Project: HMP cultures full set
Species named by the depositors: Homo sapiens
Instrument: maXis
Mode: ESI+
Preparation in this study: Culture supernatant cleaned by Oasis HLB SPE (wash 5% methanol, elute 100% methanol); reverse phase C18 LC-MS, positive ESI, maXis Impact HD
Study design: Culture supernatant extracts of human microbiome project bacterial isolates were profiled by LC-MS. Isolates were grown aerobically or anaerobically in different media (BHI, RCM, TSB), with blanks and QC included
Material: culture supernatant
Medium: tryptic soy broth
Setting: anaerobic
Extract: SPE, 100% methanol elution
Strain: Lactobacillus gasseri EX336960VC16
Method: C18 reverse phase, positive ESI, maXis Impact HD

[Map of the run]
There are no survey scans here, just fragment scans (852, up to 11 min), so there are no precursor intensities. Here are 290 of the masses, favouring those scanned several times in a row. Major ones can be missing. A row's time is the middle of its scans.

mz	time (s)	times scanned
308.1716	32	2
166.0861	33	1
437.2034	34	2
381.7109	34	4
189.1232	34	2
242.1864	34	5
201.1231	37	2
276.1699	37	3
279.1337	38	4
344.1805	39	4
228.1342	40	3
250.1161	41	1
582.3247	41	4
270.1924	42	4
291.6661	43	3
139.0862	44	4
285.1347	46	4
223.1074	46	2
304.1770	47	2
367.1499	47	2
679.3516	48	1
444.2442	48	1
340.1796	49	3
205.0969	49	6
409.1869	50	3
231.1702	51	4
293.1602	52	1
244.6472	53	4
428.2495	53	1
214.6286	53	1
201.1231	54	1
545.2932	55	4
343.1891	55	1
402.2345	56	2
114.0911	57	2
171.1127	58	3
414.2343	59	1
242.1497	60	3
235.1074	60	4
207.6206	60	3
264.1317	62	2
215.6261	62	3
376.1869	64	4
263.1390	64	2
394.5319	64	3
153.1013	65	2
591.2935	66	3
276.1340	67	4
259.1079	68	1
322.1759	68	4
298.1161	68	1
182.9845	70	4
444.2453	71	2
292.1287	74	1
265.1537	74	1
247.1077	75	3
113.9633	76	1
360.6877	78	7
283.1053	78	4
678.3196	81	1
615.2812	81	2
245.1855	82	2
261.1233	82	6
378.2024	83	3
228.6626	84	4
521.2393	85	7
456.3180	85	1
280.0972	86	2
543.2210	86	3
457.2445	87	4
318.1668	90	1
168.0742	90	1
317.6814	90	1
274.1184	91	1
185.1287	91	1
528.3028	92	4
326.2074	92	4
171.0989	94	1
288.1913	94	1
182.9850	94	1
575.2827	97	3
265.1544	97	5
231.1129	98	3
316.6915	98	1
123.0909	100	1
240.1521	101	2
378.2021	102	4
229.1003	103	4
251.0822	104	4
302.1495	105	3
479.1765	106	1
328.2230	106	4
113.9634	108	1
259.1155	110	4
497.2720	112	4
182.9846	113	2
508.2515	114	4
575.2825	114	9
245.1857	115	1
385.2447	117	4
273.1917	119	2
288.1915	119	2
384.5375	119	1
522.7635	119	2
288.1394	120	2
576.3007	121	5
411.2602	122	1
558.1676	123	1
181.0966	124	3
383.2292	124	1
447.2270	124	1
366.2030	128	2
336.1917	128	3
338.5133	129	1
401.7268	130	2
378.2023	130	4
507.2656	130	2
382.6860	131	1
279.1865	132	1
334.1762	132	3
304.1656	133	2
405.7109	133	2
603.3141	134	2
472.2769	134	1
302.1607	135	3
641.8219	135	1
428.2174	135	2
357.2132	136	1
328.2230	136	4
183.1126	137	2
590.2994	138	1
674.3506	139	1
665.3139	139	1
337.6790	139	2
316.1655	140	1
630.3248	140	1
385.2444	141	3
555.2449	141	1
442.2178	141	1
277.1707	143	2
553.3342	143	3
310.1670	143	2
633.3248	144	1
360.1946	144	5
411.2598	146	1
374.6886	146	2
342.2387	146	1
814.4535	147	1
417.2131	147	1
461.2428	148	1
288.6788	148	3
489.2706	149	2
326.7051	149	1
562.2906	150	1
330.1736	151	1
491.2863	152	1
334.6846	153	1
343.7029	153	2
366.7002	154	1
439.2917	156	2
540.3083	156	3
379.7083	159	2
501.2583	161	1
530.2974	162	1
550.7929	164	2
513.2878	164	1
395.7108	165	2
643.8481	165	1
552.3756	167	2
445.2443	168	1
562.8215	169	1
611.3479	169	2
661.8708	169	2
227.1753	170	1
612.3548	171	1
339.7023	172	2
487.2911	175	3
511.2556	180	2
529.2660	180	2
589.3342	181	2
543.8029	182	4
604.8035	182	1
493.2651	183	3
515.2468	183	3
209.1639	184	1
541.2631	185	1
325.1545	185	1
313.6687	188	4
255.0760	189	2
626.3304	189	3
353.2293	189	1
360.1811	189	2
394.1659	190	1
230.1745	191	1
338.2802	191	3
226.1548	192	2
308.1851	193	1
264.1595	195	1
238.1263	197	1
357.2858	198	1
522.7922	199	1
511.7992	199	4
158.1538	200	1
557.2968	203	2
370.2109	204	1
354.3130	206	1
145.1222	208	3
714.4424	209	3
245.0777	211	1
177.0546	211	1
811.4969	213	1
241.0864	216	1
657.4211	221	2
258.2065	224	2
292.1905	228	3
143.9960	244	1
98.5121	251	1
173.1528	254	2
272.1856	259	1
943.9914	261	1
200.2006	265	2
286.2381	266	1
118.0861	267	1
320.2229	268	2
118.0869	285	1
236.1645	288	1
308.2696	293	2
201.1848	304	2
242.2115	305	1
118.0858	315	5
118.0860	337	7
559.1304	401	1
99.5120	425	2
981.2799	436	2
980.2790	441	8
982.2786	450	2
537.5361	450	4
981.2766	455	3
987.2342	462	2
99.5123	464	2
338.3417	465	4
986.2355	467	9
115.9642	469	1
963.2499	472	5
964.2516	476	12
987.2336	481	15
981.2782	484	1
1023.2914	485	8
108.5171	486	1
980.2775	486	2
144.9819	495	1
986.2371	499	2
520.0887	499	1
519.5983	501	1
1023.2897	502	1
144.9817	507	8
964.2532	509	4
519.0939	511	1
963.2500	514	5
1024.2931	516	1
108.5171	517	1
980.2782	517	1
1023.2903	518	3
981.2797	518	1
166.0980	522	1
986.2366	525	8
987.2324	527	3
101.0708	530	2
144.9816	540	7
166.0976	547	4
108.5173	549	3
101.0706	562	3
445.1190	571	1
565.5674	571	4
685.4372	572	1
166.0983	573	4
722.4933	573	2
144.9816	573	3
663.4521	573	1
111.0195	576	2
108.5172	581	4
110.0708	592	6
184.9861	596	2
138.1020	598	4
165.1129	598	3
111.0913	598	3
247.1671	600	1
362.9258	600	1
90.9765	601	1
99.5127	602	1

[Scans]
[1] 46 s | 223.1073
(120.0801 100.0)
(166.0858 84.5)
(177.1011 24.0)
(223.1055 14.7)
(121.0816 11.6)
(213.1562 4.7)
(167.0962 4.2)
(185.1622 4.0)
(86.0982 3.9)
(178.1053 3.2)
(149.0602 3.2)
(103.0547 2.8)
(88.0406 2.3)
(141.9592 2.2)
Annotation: Glycyl-phenylalanine, NCC(=O)NC(Cc1ccccc1)C(=O)O or a close isomer (C11H14N2O3, [M+H]+).
Peak formulas, by exact mass: m/z 223.1055 C11H15N2O3+ (precursor); m/z 177.1011 C10H13N2O+; m/z 166.0858 C9H12NO2+; m/z 120.0801 C8H10N+

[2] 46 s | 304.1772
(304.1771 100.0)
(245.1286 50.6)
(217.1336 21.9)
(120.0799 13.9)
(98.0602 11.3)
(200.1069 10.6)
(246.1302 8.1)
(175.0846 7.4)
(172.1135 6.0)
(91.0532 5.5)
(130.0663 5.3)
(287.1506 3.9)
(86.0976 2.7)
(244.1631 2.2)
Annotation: Likely N=C(N)NCCCC1NC(=O)C(Cc2ccccc2)NC1=O or a close isomer (C15H21N5O2, [M+H]+).
Peak formulas, by exact mass: m/z 304.1771 C15H22N5O2+ (precursor); m/z 287.1506 C15H19N4O2+; m/z 245.1286 C14H17N2O2+; m/z 217.1336 C13H17N2O+; m/z 200.1069 C13H14NO+; m/z 120.0799 C8H10N+; m/z 98.0602 C5H8NO+; m/z 91.0532 C7H7+

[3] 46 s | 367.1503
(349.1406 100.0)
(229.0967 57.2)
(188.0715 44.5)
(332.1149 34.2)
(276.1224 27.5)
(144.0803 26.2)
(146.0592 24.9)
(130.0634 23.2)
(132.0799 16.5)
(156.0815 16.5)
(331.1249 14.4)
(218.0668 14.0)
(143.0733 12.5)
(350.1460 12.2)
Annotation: Likely 1-beta-D-Glucopyranosyl-L-tryptophan, NC(Cc1cn(C2OC(CO)C(O)C(O)C2O)c2ccccc12)C(=O)O or a close isomer (C17H22N2O7, [M+H]+).
Peak formulas, by exact mass: m/z 349.1406 C17H21N2O6+; m/z 276.1224 C15H18NO4+; m/z 229.0967 C13H13N2O2+; m/z 218.0668 C8H12NO6+; m/z 146.0592 C9H8NO+; m/z 144.0803 C10H10N+; m/z 143.0733 C10H9N+•; m/z 132.0799 C9H10N+; m/z 130.0634 C9H8N+

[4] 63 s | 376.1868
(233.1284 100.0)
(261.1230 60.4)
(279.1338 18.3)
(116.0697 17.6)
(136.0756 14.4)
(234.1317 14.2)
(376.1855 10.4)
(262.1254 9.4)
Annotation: Likely Pro-Tyr-Pro, O=C(NC(Cc1ccc(O)cc1)C(=O)N1CCCC1C(=O)O)C1CCCN1 or a close isomer (C19H25N3O5, [M+H]+).
Peak formulas, by exact mass: m/z 376.1855 C19H26N3O5+ (precursor); m/z 279.1338 C14H19N2O4+; m/z 261.1230 C14H17N2O3+; m/z 233.1284 C13H17N2O2+; m/z 136.0756 C8H10NO+; m/z 116.0697 C5H10NO2+

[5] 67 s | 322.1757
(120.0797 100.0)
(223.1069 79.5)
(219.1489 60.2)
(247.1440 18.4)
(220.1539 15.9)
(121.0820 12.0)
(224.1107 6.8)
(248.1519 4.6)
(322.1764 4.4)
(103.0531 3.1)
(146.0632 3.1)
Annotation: Likely Val-Phe-Gly, CC(C)C(N)C(=O)NC(Cc1ccccc1)C(=O)NCC(=O)O or a close isomer (C16H23N3O4, [M+H]+). Class: Polypeptides.
Peak formulas, by exact mass: m/z 322.1764 C16H24N3O4+ (precursor); m/z 247.1440 C14H19N2O2+; m/z 223.1069 C11H15N2O3+; m/z 219.1489 C13H19N2O+; m/z 120.0797 C8H10N+

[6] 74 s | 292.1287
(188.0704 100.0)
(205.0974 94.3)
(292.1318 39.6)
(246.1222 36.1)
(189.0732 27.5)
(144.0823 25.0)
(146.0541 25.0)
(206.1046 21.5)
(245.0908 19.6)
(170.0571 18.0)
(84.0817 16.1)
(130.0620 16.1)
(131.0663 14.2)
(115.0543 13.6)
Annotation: [M+H]+ of C14H17N3O4; a weak lead is NC(CO)C(=O)NC(Cc1c[nH]c2ccccc12)C(=O)O or something close to it.
Peak formulas, by exact mass: m/z 246.1222 C13H16N3O2+; m/z 245.0908 C13H13N2O3+; m/z 206.1046 C11H14N2O2+•; m/z 205.0974 C11H13N2O2+; m/z 188.0704 C11H10NO2+; m/z 170.0571 C8H10O4+•; m/z 115.0543 C9H7+; m/z 84.0817 C5H10N+

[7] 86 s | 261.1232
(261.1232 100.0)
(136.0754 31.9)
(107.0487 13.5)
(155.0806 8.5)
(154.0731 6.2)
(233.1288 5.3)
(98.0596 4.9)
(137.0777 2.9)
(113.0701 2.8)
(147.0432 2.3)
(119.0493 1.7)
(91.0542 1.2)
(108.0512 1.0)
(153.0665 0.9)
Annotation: [M+H]+ of C14H16N2O3. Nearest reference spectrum cyclo(tyrosyl-prolyl), O=C1C(Cc2ccc(O)cc2)N=C(O)C2CCCN12; the fit is partial, so an isomer is as likely.
Peak formulas, by exact mass: m/z 261.1232 C14H17N2O3+ (precursor); m/z 233.1288 C13H17N2O2+; m/z 155.0806 C7H11N2O2+; m/z 154.0731 C7H10N2O2+•; m/z 153.0665 C7H9N2O2+; m/z 147.0432 C9H7O2+; m/z 136.0754 C8H10NO+; m/z 119.0493 C8H7O+; m/z 113.0701 C5H9N2O+; m/z 107.0487 C7H7O+; m/z 98.0596 C5H8NO+; m/z 91.0542 C7H7+

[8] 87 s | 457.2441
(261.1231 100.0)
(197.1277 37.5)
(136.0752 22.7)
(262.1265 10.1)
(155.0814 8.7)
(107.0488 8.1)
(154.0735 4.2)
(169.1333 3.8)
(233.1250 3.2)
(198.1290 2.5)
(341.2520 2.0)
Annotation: [M+H]+ of C24H32N4O5; a weak lead is Mabetailiamide, CC(C)C1NC(=O)C2CCCN2C(=O)C(Cc2ccc(O)cc2)NC(=O)C2CCCN2C1=O or something close to it. Class: Carboxylic acids and derivatives.
Peak formulas, by exact mass: m/z 261.1231 C14H17N2O3+; m/z 197.1277 C10H17N2O2+; m/z 155.0814 C7H11N2O2+; m/z 136.0752 C8H10NO+; m/z 107.0488 C7H7O+

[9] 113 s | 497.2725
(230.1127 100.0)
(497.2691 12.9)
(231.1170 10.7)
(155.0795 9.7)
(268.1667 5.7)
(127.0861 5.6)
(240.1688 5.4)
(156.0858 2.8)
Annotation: [M+H]+ of C22H36N6O7; a weak lead is CCC(C)C(NC(=O)C1CCCN1C(=O)CN)C(=O)N1CCCC1C(=O)NC(CC(N)=O)C(=O)O or something close to it. Class: Polypeptides.
Peak formulas, by exact mass: m/z 497.2691 C22H37N6O7+ (precursor); m/z 240.1688 C12H22N3O2+; m/z 230.1127 C9H16N3O4+; m/z 127.0861 C6H11N2O+

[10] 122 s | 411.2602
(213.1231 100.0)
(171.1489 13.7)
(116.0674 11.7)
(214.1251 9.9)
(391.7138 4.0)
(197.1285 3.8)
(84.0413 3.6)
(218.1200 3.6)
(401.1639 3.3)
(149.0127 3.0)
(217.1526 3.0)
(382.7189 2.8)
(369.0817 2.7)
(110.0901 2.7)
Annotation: [M+H]+ of C20H34N4O5; a weak lead is CC(C)C(N)C(=O)NC(C(=O)N1CCCC1C(=O)N1CCCC1C(=O)O)C(C)C or something close to it. A better scan would help confirm this.
Peak formulas, by exact mass: m/z 213.1231 C10H17N2O3+; m/z 171.1489 C9H19N2O+

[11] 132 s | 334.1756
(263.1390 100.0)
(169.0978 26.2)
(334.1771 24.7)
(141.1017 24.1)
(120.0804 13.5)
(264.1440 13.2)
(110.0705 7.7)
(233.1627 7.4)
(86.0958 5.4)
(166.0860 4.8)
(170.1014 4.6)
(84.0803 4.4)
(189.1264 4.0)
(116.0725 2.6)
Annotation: Likely Ala-Pro-Phe, CC(N)C(=O)N1CCCC1C(=O)NC(Cc1ccccc1)C(=O)O or a close isomer (C17H23N3O4, [M+H]+).
Peak formulas, by exact mass: m/z 334.1771 C17H24N3O4+ (precursor); m/z 263.1390 C14H19N2O3+; m/z 233.1627 C14H21N2O+; m/z 189.1264 C13H17O+; m/z 169.0978 C8H13N2O2+; m/z 166.0860 C9H12NO2+; m/z 141.1017 C7H13N2O+; m/z 120.0804 C8H10N+; m/z 110.0705 C5H8N3+; m/z 86.0958 C5H12N+; m/z 84.0803 C5H10N+

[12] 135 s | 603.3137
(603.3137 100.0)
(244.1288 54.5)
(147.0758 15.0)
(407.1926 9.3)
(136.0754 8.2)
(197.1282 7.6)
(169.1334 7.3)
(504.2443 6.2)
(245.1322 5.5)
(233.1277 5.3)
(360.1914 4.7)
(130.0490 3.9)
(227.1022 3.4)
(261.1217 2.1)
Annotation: Likely CC(C)C(N)C(=O)N1CCCC1C(=O)NC(Cc1ccc(O)cc1)C(=O)N1CCCC1C(=O)NC(CCC(N)=O)C(=O)O or a close isomer (C29H42N6O8, [M+H]+). Class: Polypeptides.
Peak formulas, by exact mass: m/z 603.3137 C29H43N6O8+ (precursor); m/z 504.2443 C24H34N5O7+; m/z 360.1914 C19H26N3O4+; m/z 244.1288 C10H18N3O4+; m/z 233.1277 C13H17N2O2+; m/z 197.1282 C10H17N2O2+; m/z 169.1334 C9H17N2O+; m/z 147.0758 C5H11N2O3+; m/z 136.0754 C8H10NO+; m/z 130.0490 C5H8NO3+

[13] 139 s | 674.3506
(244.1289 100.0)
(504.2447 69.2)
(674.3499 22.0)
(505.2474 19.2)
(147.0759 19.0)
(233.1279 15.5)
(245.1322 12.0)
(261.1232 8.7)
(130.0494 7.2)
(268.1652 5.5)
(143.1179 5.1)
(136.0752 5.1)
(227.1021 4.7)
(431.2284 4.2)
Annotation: [M+H]+ of C32H47N7O9; a weak lead is CC(N)C(=O)NC(C(=O)N1CCCC1C(=O)NC(Cc1ccc(O)cc1)C(=O)N1CCCC1C(=O)NC(CCC(N)=O)C(=O)O)C(C)C or something close to it.
Peak formulas, by exact mass: m/z 674.3499 C32H48N7O9+ (precursor); m/z 268.1652 C13H22N3O3+; m/z 261.1232 C14H17N2O3+; m/z 233.1279 C13H17N2O2+; m/z 147.0759 C5H11N2O3+; m/z 143.1179 C7H15N2O+; m/z 136.0752 C8H10NO+; m/z 130.0494 C5H8NO3+

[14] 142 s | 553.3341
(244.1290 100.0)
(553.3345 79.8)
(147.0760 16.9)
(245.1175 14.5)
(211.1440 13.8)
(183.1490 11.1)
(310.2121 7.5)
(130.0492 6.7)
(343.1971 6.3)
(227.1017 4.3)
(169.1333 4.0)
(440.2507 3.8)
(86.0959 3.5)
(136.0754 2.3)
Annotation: [M+H]+ of C26H44N6O7; a weak lead is CC(C)CC(N)C(=O)N1CCCC1C(=O)NC(C(=O)N1CCCC1C(=O)NC(CCC(N)=O)C(=O)O)C(C)C or something close to it.
Peak formulas, by exact mass: m/z 553.3345 C26H45N6O7+ (precursor); m/z 343.1971 C15H27N4O5+; m/z 310.2121 C16H28N3O3+; m/z 245.1175 C15H17O3+; m/z 244.1290 C10H18N3O4+; m/z 211.1440 C11H19N2O2+; m/z 183.1490 C10H19N2O+; m/z 169.1333 C9H17N2O+; m/z 147.0760 C5H11N2O3+; m/z 130.0492 C5H8NO3+

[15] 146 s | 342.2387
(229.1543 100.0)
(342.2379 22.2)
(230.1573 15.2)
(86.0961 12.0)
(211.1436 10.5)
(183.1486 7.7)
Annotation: diprotin A, C17H31N3O4, [M+H]+, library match (level 2). SMILES CCC(C)C(N)C(=O)N1CCCC1C(=O)NC(C(=O)O)C(C)CC Stereochemistry is not determined.
Peak formulas, by exact mass: m/z 342.2379 C17H32N3O4+ (precursor); m/z 229.1543 C11H21N2O3+; m/z 211.1436 C11H19N2O2+; m/z 183.1486 C10H19N2O+; m/z 86.0961 C5H12N+

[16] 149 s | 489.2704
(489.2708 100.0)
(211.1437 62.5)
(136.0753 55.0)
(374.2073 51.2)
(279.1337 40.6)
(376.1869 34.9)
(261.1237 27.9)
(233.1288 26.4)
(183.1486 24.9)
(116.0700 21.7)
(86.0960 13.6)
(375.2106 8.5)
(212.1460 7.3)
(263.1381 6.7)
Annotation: [M+H]+ of C25H36N4O6; a weak lead is CC(C)CC(N)C(=O)N1CCCC1C(=O)NC(Cc1ccc(O)cc1)C(=O)N1CCCC1C(=O)O or something close to it.
Ranked candidates for C25H36N4O6 [M+H]+: CC(C)CC(N)C(=O)N1CCCC1C(=O)NC(Cc1ccc(O)cc1)C(=O)N1CCCC1C(=O)O: 0.34; CCC(C)C(N)C(=O)N1CCCC1C(=O)NC(Cc1ccc(O)cc1)C(=O)N1CCCC1C(=O)O (in silico): 0.06; not listed: 0.60
Peak formulas, by exact mass: m/z 489.2708 C25H37N4O6+ (precursor); m/z 374.2073 C20H28N3O4+; m/z 279.1337 C14H19N2O4+; m/z 263.1381 C14H19N2O3+; m/z 261.1237 C14H17N2O3+; m/z 233.1288 C13H17N2O2+; m/z 211.1437 C11H19N2O2+; m/z 183.1486 C10H19N2O+; m/z 136.0753 C8H10NO+; m/z 116.0700 C5H10NO2+; m/z 86.0960 C5H12N+

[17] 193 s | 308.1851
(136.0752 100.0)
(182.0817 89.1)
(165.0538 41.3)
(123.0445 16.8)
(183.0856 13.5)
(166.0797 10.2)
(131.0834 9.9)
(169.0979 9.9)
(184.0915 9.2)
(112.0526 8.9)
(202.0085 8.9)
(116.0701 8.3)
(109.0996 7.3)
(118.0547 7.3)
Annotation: [M+H]+ of C17H25NO4, probably Tyr-C8:0, CCCCCCCC(=O)NC(Cc1ccc(O)cc1)C(=O)O.
Ranked candidates for C17H25NO4 [M+H]+: Tyr-C8:0, CCCCCCCC(=O)NC(Cc1ccc(O)cc1)C(=O)O: 0.70; not listed: 0.30
Peak formulas, by exact mass: m/z 182.0817 C9H12NO3+ (*NC(Cc1ccc(O)cc1)C(=O)O); m/z 165.0538 C9H9O3+ (*C(Cc1ccc(O)cc1)C(=O)O); m/z 136.0752 C8H10NO+ tyrosine immonium; m/z 123.0445 C7H7O2+; m/z 116.0701 C5H10NO2+; m/z 109.0996 C8H13+

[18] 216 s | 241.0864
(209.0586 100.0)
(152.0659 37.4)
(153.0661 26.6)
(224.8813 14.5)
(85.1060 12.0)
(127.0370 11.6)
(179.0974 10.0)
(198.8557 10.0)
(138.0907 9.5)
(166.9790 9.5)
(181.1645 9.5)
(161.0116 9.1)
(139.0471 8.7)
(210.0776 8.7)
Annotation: Tentatively Methyl 2-benzoylbenzoate, COC(=O)c1ccccc1C(=O)c1ccccc1 (C15H12O3, [M+H]+).

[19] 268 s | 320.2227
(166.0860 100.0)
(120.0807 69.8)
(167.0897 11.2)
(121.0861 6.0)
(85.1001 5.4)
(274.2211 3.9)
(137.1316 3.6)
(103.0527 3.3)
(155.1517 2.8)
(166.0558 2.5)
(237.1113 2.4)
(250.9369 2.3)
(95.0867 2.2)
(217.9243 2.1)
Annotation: Tentative: Phe-C10:0 (C19H29NO3, [M+H]+), CCCCCCCCCC(=O)NC(Cc1ccccc1)C(=O)O, or a close isomer.
Peak formulas, by exact mass: m/z 166.0860 C9H12NO2+; m/z 137.1316 C10H17+; m/z 120.0807 C8H10N+; m/z 103.0527 C8H7+; m/z 85.1001 C6H13+

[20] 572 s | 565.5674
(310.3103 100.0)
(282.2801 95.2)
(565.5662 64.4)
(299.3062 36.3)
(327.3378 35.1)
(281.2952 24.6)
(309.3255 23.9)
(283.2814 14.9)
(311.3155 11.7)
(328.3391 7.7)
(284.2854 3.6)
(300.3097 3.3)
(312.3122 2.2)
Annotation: Likely N-[2-(hexadecanoylamino)ethyl]octadecanamide, CCCCCCCCCCCCCCCCCC(=O)NCCNC(=O)CCCCCCCCCCCCCCC or a close isomer (C36H72N2O2, [M+H]+). Class: Fatty Acyls.
Peak formulas, by exact mass: m/z 565.5662 C36H73N2O2+ (precursor); m/z 327.3378 C20H43N2O+; m/z 310.3103 C20H40NO+; m/z 309.3255 C20H41N2+; m/z 299.3062 C18H39N2O+; m/z 282.2801 C18H36NO+; m/z 281.2952 C18H37N2+

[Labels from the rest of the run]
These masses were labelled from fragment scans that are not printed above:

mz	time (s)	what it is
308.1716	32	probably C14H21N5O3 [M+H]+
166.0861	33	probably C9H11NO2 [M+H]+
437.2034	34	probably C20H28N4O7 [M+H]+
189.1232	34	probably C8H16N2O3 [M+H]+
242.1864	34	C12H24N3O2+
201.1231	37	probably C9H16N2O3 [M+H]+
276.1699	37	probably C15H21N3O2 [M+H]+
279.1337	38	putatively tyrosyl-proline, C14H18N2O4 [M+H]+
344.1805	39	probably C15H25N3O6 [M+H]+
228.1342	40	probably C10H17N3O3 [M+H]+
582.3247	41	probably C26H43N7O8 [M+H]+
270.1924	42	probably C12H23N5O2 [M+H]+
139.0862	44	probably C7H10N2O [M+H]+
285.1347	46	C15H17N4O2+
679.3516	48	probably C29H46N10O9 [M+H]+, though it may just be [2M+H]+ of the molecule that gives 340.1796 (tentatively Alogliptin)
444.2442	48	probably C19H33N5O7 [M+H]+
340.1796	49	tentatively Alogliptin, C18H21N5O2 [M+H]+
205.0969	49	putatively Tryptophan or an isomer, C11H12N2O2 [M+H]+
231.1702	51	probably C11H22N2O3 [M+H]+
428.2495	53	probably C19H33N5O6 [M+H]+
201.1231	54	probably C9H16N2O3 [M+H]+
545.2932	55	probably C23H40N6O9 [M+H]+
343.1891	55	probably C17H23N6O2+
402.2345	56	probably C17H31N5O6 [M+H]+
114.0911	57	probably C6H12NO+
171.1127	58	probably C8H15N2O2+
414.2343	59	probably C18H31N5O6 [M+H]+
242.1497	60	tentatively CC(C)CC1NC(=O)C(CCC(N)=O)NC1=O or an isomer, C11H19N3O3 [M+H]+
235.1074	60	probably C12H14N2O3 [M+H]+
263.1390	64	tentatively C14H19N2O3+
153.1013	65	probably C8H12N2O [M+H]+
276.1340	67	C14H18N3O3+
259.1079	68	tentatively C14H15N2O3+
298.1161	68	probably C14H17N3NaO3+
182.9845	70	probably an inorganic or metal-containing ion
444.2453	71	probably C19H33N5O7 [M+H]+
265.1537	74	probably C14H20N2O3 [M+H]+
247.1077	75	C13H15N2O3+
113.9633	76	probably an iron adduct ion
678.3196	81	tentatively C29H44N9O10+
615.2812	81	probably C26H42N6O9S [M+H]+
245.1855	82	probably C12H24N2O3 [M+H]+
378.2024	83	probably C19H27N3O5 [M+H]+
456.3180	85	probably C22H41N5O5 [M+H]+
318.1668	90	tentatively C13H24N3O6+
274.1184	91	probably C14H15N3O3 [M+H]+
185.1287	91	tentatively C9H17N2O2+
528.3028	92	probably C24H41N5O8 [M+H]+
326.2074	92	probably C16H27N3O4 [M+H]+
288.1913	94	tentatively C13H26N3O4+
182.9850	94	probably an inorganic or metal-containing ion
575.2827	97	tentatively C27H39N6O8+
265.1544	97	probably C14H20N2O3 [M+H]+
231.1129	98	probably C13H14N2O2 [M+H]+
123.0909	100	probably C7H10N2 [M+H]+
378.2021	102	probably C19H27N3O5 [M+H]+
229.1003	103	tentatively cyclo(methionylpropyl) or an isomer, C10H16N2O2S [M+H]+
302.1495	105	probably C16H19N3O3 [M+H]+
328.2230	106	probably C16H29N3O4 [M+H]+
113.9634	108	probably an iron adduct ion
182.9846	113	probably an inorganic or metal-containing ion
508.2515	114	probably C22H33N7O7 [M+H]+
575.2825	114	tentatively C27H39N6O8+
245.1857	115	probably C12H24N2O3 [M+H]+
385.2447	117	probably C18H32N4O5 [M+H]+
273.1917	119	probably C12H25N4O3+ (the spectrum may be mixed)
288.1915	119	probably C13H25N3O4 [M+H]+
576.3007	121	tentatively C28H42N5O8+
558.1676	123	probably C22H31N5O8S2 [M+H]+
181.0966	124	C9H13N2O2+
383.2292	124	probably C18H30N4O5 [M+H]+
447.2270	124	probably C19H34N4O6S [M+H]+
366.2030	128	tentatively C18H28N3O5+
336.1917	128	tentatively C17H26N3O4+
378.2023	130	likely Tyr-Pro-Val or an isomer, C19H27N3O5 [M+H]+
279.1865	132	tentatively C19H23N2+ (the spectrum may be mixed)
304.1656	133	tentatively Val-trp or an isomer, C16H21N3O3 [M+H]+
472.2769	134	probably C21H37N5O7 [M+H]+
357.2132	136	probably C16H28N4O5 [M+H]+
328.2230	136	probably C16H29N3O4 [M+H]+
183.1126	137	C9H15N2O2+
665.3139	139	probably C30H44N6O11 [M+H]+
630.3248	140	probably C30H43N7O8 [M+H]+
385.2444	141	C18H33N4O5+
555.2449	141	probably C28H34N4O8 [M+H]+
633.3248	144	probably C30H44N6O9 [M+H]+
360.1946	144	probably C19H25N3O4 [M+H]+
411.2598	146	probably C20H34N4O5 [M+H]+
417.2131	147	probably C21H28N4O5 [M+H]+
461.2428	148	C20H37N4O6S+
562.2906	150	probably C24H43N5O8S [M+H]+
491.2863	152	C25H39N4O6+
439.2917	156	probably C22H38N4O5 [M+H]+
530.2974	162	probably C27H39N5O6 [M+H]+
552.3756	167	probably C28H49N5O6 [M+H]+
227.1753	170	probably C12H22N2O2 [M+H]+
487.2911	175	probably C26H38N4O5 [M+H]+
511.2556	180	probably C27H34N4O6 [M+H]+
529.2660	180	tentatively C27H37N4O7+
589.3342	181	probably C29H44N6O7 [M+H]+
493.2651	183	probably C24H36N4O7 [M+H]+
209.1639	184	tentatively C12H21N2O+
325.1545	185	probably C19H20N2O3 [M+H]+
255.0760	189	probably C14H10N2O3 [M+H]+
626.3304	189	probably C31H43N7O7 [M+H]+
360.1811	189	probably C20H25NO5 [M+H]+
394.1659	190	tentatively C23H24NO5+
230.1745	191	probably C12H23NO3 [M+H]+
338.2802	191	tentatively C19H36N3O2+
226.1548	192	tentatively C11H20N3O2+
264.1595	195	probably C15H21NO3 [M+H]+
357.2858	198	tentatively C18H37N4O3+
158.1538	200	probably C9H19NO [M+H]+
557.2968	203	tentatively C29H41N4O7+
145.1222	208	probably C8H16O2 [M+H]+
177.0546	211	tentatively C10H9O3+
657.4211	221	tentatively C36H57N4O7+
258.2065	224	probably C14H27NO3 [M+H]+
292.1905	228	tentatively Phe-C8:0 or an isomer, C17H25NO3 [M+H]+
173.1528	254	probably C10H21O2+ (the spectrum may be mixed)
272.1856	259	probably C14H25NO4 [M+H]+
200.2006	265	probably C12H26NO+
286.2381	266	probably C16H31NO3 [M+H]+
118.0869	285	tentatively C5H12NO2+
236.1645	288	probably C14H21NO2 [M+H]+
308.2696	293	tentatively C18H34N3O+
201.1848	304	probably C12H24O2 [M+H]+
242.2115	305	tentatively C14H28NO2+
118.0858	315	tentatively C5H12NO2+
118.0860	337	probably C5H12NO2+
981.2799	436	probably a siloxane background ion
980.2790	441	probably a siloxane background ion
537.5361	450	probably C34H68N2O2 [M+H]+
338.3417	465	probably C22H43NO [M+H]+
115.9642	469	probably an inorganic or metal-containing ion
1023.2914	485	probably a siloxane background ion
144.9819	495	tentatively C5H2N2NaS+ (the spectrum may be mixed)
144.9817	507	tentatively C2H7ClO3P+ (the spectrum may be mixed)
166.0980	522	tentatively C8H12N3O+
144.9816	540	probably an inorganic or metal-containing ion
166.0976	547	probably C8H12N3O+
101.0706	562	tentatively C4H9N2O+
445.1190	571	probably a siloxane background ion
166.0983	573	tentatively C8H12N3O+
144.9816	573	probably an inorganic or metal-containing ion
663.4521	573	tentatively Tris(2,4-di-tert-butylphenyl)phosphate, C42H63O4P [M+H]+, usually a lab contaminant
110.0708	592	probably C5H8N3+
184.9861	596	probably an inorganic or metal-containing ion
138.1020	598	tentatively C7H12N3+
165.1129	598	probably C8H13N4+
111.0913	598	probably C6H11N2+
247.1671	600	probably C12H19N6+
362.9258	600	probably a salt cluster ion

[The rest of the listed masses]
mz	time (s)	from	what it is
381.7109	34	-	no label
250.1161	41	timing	probably [M+Na]+ of the molecule that gives 228.1342 (C10H17N3O3)
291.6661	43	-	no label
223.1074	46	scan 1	Glycyl-phenylalanine or an isomer, C11H14N2O3 [M+H]+
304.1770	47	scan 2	likely N=C(N)NCCCC1NC(=O)C(Cc2ccccc2)NC1=O or an isomer, C15H21N5O2 [M+H]+
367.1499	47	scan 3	likely 1-beta-D-Glucopyranosyl-L-tryptophan or an isomer, C17H22N2O7 [M+H]+
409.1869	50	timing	probably [2M+H]+ of the molecule that gives 205.0969 (putatively Tryptophan or an isomer)
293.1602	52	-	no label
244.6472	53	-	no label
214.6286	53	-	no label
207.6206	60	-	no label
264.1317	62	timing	probably [M+Na]+ of the molecule that gives 242.1497 (tentatively CC(C)CC1NC(=O)C(CCC(N)=O)NC1=O or an isomer)
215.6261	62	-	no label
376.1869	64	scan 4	likely Pro-Tyr-Pro or an isomer, C19H25N3O5 [M+H]+
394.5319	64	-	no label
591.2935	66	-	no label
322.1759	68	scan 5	likely Val-Phe-Gly or an isomer, C16H23N3O4 [M+H]+
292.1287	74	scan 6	tentatively NC(CO)C(=O)NC(Cc1c[nH]c2ccccc12)C(=O)O or an isomer, C14H17N3O4 [M+H]+
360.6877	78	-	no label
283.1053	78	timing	probably [M+Na]+ of the molecule that gives 261.1233 (tentatively cyclo(tyrosyl-prolyl) or an isomer)
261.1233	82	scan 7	tentatively cyclo(tyrosyl-prolyl) or an isomer, C14H16N2O3 [M+H]+
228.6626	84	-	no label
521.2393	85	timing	probably [2M+H]+ of the molecule that gives 261.1233 (tentatively cyclo(tyrosyl-prolyl) or an isomer)
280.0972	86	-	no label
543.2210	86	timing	probably [2M+Na]+ of the molecule that gives 261.1233 (tentatively cyclo(tyrosyl-prolyl) or an isomer)
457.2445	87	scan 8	tentatively Mabetailiamide or an isomer, C24H32N4O5 [M+H]+
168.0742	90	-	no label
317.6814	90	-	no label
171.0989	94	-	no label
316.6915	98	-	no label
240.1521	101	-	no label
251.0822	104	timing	probably [M+Na]+ of the molecule that gives 229.1003 (tentatively cyclo(methionylpropyl) or an isomer)
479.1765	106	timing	probably [2M+Na]+ of the molecule that gives 229.1003 (tentatively cyclo(methionylpropyl) or an isomer)
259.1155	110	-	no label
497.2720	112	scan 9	tentatively CCC(C)C(NC(=O)C1CCCN1C(=O)CN)C(=O)N1CCCC1C(=O)NC(CC(N)=O)C(=O)O or an isomer, C22H36N6O7 [M+H]+
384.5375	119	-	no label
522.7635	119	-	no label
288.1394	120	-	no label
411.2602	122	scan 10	tentatively CC(C)C(N)C(=O)NC(C(=O)N1CCCC1C(=O)N1CCCC1C(=O)O)C(C)C or an isomer, C20H34N4O5 [M+H]+
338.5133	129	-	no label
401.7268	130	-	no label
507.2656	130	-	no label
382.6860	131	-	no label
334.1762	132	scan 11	likely Ala-Pro-Phe or an isomer, C17H23N3O4 [M+H]+
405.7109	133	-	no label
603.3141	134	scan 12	likely CC(C)C(N)C(=O)N1CCCC1C(=O)NC(Cc1ccc(O)cc1)C(=O)N1CCCC1C(=O)NC(CCC(N)=O)C(=O)O or an isomer, C29H42N6O8 [M+H]+
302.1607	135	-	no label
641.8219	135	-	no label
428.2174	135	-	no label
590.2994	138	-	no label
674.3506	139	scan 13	tentatively CC(N)C(=O)NC(C(=O)N1CCCC1C(=O)NC(Cc1ccc(O)cc1)C(=O)N1CCCC1C(=O)NC(CCC(N)=O)C(=O)O)C(C)C or an isomer, C32H47N7O9 [M+H]+
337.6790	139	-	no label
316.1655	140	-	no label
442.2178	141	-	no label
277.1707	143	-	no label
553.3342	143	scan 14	tentatively CC(C)CC(N)C(=O)N1CCCC1C(=O)NC(C(=O)N1CCCC1C(=O)NC(CCC(N)=O)C(=O)O)C(C)C or an isomer, C26H44N6O7 [M+H]+
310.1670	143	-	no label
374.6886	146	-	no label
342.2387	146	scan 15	putatively diprotin A or an isomer, C17H31N3O4 [M+H]+
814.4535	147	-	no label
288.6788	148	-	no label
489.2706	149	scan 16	tentatively CC(C)CC(N)C(=O)N1CCCC1C(=O)NC(Cc1ccc(O)cc1)C(=O)N1CCCC1C(=O)O or an isomer, C25H36N4O6 [M+H]+
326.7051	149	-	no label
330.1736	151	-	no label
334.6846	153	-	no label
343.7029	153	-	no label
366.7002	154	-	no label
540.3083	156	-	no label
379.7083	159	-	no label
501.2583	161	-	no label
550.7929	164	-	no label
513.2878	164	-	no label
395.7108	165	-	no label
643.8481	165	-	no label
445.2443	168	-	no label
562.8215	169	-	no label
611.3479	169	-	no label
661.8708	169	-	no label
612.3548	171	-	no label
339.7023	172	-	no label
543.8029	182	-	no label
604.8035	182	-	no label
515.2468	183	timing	probably [M+Na]+ of the molecule that gives 493.2651 (C24H36N4O7)
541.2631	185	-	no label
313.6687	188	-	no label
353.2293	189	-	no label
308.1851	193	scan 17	likely Tyr-C8:0, C17H25NO4 [M+H]+
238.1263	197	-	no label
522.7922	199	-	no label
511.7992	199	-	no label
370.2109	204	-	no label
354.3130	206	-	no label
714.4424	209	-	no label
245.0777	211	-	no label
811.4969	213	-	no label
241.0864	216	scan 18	tentatively Methyl 2-benzoylbenzoate, C15H12O3 [M+H]+, usually a lab contaminant
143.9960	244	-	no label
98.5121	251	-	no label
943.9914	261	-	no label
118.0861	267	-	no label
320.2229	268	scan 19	tentatively Phe-C10:0 or an isomer, C19H29NO3 [M+H]+
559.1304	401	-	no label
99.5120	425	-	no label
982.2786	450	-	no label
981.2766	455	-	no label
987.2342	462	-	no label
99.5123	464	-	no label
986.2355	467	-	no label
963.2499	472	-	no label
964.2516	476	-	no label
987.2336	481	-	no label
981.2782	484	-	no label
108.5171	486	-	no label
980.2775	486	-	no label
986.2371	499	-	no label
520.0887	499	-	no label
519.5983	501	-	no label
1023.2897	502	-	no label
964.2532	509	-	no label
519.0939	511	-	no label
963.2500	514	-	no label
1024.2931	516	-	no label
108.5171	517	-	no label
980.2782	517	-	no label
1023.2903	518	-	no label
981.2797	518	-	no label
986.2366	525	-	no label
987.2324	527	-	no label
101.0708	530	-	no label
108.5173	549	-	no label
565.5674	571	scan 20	likely N-[2-(hexadecanoylamino)ethyl]octadecanamide or an isomer, C36H72N2O2 [M+H]+, usually a lab contaminant
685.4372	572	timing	probably [M+Na]+ of the molecule that gives 663.4521 (tentatively Tris(2,4-di-tert-butylphenyl)phosphate), usually a lab contaminant
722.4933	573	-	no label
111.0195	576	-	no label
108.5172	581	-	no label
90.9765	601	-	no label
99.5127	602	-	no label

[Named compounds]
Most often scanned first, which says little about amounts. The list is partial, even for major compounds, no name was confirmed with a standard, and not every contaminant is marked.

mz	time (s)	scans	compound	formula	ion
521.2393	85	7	tentatively cyclo(tyrosyl-prolyl) or an isomer	C14H16N2O3	probably [2M+H]+
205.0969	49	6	putatively Tryptophan or an isomer	C11H12N2O2	[M+H]+
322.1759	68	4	likely Val-Phe-Gly or an isomer	C16H23N3O4	[M+H]+
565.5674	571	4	likely N-[2-(hexadecanoylamino)ethyl]octadecanamide or an isomer, usually a lab contaminant	C36H72N2O2	[M+H]+
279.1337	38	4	putatively tyrosyl-proline	C14H18N2O4	[M+H]+
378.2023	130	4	likely Tyr-Pro-Val or an isomer	C19H27N3O5	[M+H]+
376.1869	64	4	likely Pro-Tyr-Pro or an isomer	C19H25N3O5	[M+H]+
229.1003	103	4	tentatively cyclo(methionylpropyl) or an isomer	C10H16N2O2S	[M+H]+
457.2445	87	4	tentatively Mabetailiamide or an isomer	C24H32N4O5	[M+H]+
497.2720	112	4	tentatively CCC(C)C(NC(=O)C1CCCN1C(=O)CN)C(=O)N1CCCC1C(=O)NC(CC(N)=O)C(=O)O or an isomer	C22H36N6O7	[M+H]+
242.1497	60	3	tentatively CC(C)CC1NC(=O)C(CCC(N)=O)NC1=O or an isomer	C11H19N3O3	[M+H]+
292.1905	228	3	tentatively Phe-C8:0 or an isomer	C17H25NO3	[M+H]+
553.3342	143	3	tentatively CC(C)CC(N)C(=O)N1CCCC1C(=O)NC(C(=O)N1CCCC1C(=O)NC(CCC(N)=O)C(=O)O)C(C)C or an isomer	C26H44N6O7	[M+H]+
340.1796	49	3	tentatively Alogliptin	C18H21N5O2	[M+H]+
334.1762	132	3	likely Ala-Pro-Phe or an isomer	C17H23N3O4	[M+H]+
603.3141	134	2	likely CC(C)C(N)C(=O)N1CCCC1C(=O)NC(Cc1ccc(O)cc1)C(=O)N1CCCC1C(=O)NC(CCC(N)=O)C(=O)O or an isomer	C29H42N6O8	[M+H]+
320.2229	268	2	tentatively Phe-C10:0 or an isomer	C19H29NO3	[M+H]+
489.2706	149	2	tentatively CC(C)CC(N)C(=O)N1CCCC1C(=O)NC(Cc1ccc(O)cc1)C(=O)N1CCCC1C(=O)O or an isomer	C25H36N4O6	[M+H]+
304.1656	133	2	tentatively Val-trp or an isomer	C16H21N3O3	[M+H]+
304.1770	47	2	likely N=C(N)NCCCC1NC(=O)C(Cc2ccccc2)NC1=O or an isomer	C15H21N5O2	[M+H]+
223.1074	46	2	Glycyl-phenylalanine or an isomer	C11H14N2O3	[M+H]+
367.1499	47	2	likely 1-beta-D-Glucopyranosyl-L-tryptophan or an isomer	C17H22N2O7	[M+H]+
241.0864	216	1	tentatively Methyl 2-benzoylbenzoate, usually a lab contaminant	C15H12O3	[M+H]+
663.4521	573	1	tentatively Tris(2,4-di-tert-butylphenyl)phosphate, usually a lab contaminant	C42H63O4P	[M+H]+
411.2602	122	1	tentatively CC(C)C(N)C(=O)NC(C(=O)N1CCCC1C(=O)N1CCCC1C(=O)O)C(C)C or an isomer	C20H34N4O5	[M+H]+
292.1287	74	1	tentatively NC(CO)C(=O)NC(Cc1c[nH]c2ccccc12)C(=O)O or an isomer	C14H17N3O4	[M+H]+
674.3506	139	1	tentatively CC(N)C(=O)NC(C(=O)N1CCCC1C(=O)NC(Cc1ccc(O)cc1)C(=O)N1CCCC1C(=O)NC(CCC(N)=O)C(=O)O)C(C)C or an isomer	C32H47N7O9	[M+H]+
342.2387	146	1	putatively diprotin A or an isomer	C17H31N3O4	[M+H]+
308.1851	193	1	likely Tyr-C8:0	C17H25NO4	[M+H]+